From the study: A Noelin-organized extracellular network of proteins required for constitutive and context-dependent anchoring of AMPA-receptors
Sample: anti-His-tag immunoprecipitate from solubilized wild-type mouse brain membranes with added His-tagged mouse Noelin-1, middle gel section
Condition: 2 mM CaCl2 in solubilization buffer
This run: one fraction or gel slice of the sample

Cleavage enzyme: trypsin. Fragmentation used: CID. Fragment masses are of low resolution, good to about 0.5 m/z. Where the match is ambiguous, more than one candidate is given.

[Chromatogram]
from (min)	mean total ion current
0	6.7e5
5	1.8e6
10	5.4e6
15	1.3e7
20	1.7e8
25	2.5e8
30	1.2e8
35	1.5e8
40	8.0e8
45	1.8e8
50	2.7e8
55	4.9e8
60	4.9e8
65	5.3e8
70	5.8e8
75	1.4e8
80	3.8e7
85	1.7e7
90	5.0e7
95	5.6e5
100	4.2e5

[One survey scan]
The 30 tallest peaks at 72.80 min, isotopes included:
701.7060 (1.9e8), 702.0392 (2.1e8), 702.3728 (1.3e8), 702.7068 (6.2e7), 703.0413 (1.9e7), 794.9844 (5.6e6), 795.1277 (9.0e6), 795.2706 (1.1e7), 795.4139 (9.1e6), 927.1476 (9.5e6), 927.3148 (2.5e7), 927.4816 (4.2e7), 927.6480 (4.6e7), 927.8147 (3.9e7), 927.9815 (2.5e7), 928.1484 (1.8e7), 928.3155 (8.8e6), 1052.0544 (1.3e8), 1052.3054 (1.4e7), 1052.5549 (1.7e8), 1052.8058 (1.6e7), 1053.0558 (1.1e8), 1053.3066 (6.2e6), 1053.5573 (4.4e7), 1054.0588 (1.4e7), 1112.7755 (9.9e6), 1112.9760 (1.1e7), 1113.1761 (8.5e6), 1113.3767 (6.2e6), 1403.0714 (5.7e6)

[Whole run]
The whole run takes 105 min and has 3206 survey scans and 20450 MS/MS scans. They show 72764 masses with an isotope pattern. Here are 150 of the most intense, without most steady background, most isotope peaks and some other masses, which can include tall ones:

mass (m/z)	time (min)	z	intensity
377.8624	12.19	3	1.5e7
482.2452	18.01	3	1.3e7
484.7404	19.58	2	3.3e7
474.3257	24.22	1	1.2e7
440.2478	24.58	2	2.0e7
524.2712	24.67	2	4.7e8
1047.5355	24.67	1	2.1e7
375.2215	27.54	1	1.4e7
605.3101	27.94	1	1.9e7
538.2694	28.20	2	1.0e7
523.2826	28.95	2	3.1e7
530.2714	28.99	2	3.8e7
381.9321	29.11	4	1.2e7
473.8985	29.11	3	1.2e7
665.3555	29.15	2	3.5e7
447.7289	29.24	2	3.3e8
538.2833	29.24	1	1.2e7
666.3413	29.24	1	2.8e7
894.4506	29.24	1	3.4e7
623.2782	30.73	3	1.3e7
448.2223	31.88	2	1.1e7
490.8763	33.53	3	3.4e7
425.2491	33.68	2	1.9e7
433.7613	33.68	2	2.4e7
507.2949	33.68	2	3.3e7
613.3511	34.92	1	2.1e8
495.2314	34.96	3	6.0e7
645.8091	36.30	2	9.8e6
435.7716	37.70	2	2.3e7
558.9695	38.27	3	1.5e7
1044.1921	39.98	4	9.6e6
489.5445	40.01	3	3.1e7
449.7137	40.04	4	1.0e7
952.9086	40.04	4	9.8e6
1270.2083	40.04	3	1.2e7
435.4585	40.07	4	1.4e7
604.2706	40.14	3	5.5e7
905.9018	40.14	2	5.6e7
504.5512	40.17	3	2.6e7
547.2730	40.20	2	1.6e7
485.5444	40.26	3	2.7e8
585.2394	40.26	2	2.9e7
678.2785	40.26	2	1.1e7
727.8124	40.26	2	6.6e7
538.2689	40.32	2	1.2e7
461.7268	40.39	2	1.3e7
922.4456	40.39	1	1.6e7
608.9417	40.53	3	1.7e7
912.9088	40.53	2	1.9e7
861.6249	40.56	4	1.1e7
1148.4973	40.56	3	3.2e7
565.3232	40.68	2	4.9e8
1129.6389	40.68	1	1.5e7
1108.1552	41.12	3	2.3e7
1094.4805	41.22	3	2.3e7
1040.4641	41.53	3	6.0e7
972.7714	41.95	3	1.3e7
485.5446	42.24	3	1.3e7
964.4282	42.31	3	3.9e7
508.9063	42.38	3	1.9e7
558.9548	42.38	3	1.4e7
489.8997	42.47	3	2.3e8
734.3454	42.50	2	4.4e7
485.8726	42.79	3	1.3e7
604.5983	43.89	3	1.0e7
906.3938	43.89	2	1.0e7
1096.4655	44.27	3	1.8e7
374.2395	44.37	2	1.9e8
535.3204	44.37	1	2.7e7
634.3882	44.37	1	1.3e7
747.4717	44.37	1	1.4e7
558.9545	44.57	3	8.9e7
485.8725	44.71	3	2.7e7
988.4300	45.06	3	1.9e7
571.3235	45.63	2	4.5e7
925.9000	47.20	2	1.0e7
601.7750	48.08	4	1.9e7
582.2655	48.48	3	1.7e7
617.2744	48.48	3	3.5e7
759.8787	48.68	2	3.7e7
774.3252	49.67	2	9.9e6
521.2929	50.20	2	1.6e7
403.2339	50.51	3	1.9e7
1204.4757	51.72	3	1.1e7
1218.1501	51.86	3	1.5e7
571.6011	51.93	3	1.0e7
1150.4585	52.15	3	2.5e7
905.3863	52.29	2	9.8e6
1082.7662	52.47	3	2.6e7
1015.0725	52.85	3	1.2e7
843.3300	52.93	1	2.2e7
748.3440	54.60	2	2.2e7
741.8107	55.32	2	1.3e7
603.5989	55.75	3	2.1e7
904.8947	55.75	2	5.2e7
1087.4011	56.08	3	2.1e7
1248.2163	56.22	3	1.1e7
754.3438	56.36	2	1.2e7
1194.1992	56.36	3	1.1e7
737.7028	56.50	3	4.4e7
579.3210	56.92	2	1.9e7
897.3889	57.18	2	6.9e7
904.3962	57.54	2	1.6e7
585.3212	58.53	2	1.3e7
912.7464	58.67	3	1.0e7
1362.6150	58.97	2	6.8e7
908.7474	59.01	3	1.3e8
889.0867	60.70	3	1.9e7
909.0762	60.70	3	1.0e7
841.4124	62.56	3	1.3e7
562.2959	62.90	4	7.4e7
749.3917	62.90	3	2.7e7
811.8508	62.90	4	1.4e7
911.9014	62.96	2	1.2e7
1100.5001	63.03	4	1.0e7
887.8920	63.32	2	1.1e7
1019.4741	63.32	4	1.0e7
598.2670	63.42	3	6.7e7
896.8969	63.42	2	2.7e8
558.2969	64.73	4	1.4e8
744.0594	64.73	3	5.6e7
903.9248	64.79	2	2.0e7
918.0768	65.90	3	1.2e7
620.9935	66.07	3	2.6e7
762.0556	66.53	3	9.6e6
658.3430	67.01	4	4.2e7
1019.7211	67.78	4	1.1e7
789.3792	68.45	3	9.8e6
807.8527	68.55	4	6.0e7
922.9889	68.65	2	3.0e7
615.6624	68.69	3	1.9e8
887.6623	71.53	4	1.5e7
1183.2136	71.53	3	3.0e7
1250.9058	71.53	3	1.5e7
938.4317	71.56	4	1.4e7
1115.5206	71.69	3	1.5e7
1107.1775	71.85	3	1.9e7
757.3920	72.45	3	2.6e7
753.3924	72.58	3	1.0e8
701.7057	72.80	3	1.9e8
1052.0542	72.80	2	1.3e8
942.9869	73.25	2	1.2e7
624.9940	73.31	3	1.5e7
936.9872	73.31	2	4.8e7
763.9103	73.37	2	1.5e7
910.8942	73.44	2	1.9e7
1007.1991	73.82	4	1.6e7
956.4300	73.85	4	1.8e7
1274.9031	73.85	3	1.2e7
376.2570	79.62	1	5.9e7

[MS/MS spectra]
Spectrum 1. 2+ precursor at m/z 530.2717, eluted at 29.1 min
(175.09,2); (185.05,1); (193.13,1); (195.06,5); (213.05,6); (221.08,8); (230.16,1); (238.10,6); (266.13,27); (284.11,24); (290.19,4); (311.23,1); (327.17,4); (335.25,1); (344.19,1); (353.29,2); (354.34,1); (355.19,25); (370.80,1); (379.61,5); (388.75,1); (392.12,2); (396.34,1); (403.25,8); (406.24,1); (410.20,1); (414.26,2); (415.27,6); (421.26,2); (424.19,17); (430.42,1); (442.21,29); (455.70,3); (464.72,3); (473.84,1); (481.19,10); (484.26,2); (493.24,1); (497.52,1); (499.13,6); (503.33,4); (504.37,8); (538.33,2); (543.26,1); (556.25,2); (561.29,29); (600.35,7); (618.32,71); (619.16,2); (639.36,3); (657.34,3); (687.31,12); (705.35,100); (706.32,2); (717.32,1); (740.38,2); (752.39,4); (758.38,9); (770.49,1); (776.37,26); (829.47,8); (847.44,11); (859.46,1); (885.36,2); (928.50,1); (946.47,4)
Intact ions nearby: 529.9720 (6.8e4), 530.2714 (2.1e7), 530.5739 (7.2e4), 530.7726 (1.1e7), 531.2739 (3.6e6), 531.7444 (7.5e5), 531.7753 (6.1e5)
Match: QILSNDVDR [confident, 98%]
Source protein: ORF 2 protein (ORF 2, Q63500, Rattus norvegicus)
Explained peaks: y(1) (175.09), y(2) (290.19), a(3) (327.17), b(3) (355.19), a(4) (414.26), b(4)-H2O (424.19), b(4) (442.21), y(4) (504.37), y(5)-H2O (600.35), y(5) (618.32), y(5) iso1 (619.16), y(6)-H2O (687.31), y(6) (705.35), y(6) iso1 (706.32), b(7)-H2O (752.39)

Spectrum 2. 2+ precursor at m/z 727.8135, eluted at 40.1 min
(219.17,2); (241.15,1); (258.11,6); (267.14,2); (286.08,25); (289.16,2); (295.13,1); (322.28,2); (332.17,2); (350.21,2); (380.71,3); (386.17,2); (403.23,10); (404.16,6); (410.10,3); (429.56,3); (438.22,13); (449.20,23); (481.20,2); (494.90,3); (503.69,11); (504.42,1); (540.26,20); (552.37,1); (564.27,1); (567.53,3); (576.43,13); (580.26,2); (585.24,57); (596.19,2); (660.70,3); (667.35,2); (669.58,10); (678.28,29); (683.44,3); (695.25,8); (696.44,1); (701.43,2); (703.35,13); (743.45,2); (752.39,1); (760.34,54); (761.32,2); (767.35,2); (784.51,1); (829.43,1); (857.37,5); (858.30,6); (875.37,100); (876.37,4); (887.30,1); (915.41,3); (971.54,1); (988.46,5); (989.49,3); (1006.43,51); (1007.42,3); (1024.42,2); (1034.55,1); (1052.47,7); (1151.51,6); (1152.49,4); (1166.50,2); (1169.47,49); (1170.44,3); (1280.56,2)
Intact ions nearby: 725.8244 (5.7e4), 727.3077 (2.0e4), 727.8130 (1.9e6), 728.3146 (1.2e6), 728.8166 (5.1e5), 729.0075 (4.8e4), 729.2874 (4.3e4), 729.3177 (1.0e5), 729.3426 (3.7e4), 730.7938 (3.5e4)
Match: VWYMDGYHNNR [confident, 99%]
Source protein: Noelin (Olfm1, O88998)
Explained peaks: a(2) (258.11), b(2) (286.08), y(2) (289.16), y(6)++ (380.71), y(3) (403.23), y(7)++ (438.22), b(3) (449.20), y(8)++ (503.69), y(4) (540.26), y(9)-H2O++ (576.43), b(4) (580.26), y(9)++ (585.24), y(10)++ (678.28), b(5) (695.25), b(5) iso1 (696.44), y(5) (703.35), y(6)-NH3 (743.45), y(6) (760.34), y(6) iso1 (761.32), y(7)-H2O (857.37), y(7)-NH3 (858.30), y(7) (875.37), y(7) iso1 (876.37), b(7) (915.41), y(8)-H2O (988.46), y(8)-H2O iso1 (989.49), y(8) (1006.43), y(8) iso1 (1007.42), b(8) (1052.47), y(9)-H2O (1151.51), b(9) (1166.50), y(9) (1169.47), y(9) iso1 (1170.44), b(10) (1280.56)

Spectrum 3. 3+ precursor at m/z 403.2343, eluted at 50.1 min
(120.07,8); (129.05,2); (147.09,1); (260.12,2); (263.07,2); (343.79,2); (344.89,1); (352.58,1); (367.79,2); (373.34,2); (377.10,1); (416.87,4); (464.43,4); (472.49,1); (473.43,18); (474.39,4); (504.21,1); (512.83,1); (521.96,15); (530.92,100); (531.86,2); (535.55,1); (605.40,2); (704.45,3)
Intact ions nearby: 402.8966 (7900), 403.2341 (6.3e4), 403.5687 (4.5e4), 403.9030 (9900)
Match: FDLKTETILK [confident, 99%]
Source protein: Noelin (Olfm1, Q62609, Rattus norvegicus)
Explained peaks: b(2) (263.07), y(6)-H2O++ (343.79), y(3) (373.34), y(7)++ (416.87), y(8)-H2O++ (464.43), y(8)++ (473.43), y(9)-H2O++ (521.96), y(9)++ (530.92), y(6) (704.45)

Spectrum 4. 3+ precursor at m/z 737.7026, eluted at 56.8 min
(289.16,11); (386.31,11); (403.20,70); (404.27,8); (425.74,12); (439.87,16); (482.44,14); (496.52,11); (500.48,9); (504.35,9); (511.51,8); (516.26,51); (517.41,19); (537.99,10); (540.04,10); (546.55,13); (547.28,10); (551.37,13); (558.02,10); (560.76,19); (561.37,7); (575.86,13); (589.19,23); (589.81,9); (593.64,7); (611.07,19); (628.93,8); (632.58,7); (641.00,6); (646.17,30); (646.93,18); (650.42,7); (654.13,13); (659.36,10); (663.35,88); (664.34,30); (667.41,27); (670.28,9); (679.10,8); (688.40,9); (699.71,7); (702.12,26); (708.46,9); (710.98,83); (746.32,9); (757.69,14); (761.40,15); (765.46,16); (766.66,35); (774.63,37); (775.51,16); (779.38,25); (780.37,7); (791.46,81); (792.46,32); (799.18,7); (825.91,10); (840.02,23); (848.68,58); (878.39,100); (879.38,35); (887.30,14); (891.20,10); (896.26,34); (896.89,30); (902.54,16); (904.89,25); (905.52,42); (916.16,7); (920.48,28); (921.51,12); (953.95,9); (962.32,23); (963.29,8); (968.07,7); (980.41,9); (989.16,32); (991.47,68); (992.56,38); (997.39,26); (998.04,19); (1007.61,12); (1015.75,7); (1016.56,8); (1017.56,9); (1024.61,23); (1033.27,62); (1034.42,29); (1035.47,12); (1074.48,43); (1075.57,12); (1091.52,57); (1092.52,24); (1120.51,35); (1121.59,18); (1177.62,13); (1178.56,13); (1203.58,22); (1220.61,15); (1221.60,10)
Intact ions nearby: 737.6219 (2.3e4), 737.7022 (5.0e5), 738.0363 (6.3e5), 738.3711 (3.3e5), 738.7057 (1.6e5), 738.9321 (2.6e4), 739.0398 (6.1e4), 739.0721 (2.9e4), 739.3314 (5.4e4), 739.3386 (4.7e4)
Match: LGEHNIDVLEGNEQFINAAK [confident, 99%]
Source protein: Trypsin (P00761, Sus scrofa), a common contaminant
Explained peaks: y(3) (289.16), y(4) (403.20), y(4) iso1 (404.27), b(8)++ (439.87), y(5) (516.26), y(5) iso1 (517.41), b(10)++ (560.76), b(11)++ (589.19), y(6) (663.35), y(12)++ (667.41), b(13)++ (710.98), y(14)++ (774.63), b(7) (779.38), b(7) iso1 (780.37), y(7) (791.46), y(7) iso1 (792.46), b(15)++ (848.68), b(8) (878.39), b(8) iso1 (879.38), b(16)++ (904.89), y(8) (920.48), y(8) iso1 (921.51), b(9) (991.47), b(9) iso1 (992.56), b(18)++ (997.39), y(9)-H2O (1016.56), b(19)++ (1033.27), y(10) (1091.52), y(10) iso1 (1092.52), b(10) (1120.51), b(10) iso1 (1121.59), b(11) (1177.62), y(11)-NH3 (1203.58), y(11) (1220.61), y(11) iso1 (1221.60)

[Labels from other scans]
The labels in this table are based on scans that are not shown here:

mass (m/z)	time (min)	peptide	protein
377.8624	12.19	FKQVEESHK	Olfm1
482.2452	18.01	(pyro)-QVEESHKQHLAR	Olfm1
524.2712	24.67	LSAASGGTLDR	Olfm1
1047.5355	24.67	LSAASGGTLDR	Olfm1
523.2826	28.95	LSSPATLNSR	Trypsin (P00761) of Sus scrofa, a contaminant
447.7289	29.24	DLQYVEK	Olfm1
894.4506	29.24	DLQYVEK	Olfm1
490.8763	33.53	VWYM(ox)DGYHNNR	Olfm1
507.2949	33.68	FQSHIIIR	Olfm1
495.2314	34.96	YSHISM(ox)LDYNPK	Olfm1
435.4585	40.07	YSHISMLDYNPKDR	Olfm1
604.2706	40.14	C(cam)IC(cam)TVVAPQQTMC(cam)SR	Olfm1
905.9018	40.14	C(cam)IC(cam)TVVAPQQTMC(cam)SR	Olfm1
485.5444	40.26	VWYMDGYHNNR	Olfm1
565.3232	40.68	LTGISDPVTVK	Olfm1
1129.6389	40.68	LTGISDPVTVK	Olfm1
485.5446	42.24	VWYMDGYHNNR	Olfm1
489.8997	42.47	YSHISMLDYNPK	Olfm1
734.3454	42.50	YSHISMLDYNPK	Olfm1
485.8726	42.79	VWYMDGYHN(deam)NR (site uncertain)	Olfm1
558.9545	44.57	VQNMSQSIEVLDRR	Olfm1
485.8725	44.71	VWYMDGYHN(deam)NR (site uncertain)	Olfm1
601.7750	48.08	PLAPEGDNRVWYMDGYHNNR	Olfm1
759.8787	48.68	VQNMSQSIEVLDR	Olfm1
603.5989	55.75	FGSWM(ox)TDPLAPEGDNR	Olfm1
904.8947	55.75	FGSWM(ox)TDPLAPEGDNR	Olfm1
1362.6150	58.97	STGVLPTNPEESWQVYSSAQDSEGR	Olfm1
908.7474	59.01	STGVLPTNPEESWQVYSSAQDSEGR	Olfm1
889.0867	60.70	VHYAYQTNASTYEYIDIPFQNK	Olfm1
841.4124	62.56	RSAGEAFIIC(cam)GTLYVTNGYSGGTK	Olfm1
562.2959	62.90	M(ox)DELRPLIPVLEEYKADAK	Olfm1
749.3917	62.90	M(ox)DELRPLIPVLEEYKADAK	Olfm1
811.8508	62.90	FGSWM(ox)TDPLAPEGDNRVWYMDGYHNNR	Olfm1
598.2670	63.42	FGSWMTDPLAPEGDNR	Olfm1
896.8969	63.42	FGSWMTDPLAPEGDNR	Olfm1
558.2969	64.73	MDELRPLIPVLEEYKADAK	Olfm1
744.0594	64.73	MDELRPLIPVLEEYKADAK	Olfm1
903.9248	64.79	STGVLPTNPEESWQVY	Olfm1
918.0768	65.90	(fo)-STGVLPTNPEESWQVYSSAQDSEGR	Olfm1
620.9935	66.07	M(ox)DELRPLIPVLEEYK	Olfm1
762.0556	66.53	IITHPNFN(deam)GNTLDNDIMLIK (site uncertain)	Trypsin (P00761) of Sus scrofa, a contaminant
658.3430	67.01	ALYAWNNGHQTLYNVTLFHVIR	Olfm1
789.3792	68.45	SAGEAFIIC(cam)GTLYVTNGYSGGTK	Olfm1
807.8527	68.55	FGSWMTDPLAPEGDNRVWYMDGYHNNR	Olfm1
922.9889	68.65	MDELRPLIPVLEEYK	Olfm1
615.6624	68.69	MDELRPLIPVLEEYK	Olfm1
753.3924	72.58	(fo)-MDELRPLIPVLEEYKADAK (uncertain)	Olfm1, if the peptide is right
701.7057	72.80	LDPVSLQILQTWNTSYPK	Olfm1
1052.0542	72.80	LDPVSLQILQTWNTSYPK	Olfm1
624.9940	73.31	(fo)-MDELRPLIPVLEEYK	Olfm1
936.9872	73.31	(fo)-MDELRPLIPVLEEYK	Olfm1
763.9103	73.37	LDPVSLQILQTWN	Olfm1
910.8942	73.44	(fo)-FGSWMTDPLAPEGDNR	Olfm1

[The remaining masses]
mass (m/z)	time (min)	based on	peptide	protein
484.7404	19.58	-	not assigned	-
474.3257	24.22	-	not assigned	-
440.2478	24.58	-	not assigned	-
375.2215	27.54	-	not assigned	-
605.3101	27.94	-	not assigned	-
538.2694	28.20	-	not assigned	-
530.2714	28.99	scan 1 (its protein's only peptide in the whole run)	QILSNDVDR	ORF 2 (rests on one peptide)
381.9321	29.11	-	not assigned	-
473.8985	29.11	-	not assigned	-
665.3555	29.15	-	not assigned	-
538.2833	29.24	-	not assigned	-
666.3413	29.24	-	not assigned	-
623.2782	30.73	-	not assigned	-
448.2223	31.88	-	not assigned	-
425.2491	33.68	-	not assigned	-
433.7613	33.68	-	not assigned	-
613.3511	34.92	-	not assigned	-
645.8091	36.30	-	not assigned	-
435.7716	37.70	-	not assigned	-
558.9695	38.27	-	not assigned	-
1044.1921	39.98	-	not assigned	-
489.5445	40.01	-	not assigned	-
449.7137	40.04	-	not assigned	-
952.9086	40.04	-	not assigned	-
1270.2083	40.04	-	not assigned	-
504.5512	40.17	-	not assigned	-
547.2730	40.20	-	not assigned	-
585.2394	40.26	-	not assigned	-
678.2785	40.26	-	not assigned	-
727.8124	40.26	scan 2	VWYMDGYHNNR	Olfm1
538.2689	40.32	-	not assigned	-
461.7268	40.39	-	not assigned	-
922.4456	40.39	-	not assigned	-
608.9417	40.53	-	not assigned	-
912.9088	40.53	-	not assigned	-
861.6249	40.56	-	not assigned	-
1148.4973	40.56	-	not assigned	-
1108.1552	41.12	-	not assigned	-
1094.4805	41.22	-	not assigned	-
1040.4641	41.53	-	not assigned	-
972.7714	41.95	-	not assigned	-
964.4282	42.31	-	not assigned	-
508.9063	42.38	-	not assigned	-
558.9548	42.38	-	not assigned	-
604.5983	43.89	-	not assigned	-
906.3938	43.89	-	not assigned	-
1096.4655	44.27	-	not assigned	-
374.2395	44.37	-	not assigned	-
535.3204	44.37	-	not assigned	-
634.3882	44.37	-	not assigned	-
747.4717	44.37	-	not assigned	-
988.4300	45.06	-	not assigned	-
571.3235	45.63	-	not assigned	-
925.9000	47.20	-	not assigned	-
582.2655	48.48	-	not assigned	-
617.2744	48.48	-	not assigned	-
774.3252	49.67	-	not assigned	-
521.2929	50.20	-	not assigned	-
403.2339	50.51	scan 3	FDLKTETILK	Olfm1
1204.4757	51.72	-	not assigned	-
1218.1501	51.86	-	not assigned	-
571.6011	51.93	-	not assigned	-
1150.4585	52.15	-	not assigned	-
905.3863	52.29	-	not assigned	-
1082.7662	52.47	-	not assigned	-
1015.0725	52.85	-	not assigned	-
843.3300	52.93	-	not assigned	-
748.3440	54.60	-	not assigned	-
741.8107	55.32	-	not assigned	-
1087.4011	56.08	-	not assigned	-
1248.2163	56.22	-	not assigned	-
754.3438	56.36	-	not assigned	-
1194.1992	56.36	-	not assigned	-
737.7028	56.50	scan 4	LGEHNIDVLEGNEQFINAAK	Trypsin (P00761) of Sus scrofa, a contaminant
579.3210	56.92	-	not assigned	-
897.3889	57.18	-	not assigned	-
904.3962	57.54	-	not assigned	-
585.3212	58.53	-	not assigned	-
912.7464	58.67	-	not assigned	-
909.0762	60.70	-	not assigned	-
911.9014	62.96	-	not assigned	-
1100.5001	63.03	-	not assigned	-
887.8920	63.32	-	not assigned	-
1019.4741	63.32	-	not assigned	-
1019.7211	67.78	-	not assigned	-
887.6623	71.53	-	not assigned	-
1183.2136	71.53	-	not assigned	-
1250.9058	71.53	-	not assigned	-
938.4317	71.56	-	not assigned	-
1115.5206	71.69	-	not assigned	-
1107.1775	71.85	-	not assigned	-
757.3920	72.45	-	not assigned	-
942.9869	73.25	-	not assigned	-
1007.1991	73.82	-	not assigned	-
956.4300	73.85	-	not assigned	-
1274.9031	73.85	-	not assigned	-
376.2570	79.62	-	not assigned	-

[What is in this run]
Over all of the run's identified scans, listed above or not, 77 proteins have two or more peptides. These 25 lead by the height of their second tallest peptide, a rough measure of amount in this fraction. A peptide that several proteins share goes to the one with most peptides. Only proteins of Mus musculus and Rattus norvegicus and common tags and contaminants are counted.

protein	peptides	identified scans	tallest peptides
Noelin (Olfm1, O88998)	122	1979	4.9e8 4.7e8 3.3e8
Trypsin (P00761, Sus scrofa), a common contaminant	8	74	5.5e7 4.4e7 3.6e7
Vesicle-fusing ATPase (Nsf, P46460)	52	66	6.5e6 5.4e6 4.0e6
Heat shock cognate 71 kDa protein (Hspa8, P63017)	31	48	4.7e6 3.0e6 2.4e6
Electrogenic aspartate/glutamate antiporter SLC25A12, mitochondrial (Slc25a12, Q8BH59)	30	36	2.5e6 1.7e6 1.4e6
Calcium/calmodulin-dependent protein kinase type II subunit alpha (Camk2a, P11798)	15	18	2.5e6 1.6e6 1.1e6
Calcium/calmodulin-dependent protein kinase type II subunit beta (Camk2b, P28652)	19	24	2.1e6 1.3e6 8.7e5
Calcium/calmodulin-dependent protein kinase type II subunit gamma (Camk2g, Q923T9)	13	22	1.4e6 1.3e6 8.8e5
Neurofilament light polypeptide (Nefl, P08551)	25	25	1.1e6 1.0e6 8.3e5
Disintegrin and metalloproteinase domain-containing protein 22 (Adam22, Q9R1V6)	14	14	9.9e5 8.7e5 5.4e5
MAb 31C6 heavy chain (HC, A0A0B6VMB2)	7	7	1.1e6 8.6e5 4.1e5
ATP-dependent 6-phosphofructokinase, muscle type (Pfkm, P47857)	21	23	8.6e5 8.4e5 7.4e5
Protein kinase C gamma type (Prkcg, P63318)	21	23	1.2e6 7.0e5 5.9e5
Noelin (Olfm1, Q62609, Rattus norvegicus)	3	10	1.9e7 5.6e5 0
Serine/threonine-protein kinase DCLK1 (Dclk1, Q9JLM8)	15	15	5.1e5 4.2e5 2.4e5
Excitatory amino acid transporter 2 (Slc1a2, P43006)	11	14	5.8e5 4.2e5 4.2e5
Synapsin-2 (Syn2, Q64332)	8	8	4.7e5 3.8e5 2.1e5
Disks large homolog 4 (Dlg4, Q62108)	16	18	3.9e5 3.6e5 2.8e5
MICOS complex subunit Mic60 (Immt, Q8CAQ8)	16	17	4.2e5 3.5e5 3.4e5
Glutamate receptor 4 (Gria4, Q9Z2W8)	6	7	1.4e6 3.5e5 3.2e5
ATP-dependent 6-phosphofructokinase, liver type (Pfkl, P12382)	7	7	5.7e5 3.4e5 1.4e5
Syntaxin-binding protein 1 (Stxbp1, O08599)	8	9	4.7e5 3.2e5 2.2e5
Tubulin beta-2A chain (Tubb2a, Q7TMM9)	6	6	4.2e5 3.2e5 1.1e5
Tubulin alpha-1A chain (Tuba1a, P68369) (or a close relative)	6	6	3.4e5 3.0e5 1.6e5
Catenin beta-1 (Ctnnb1, Q02248)	13	16	4.8e5 2.9e5 2.0e5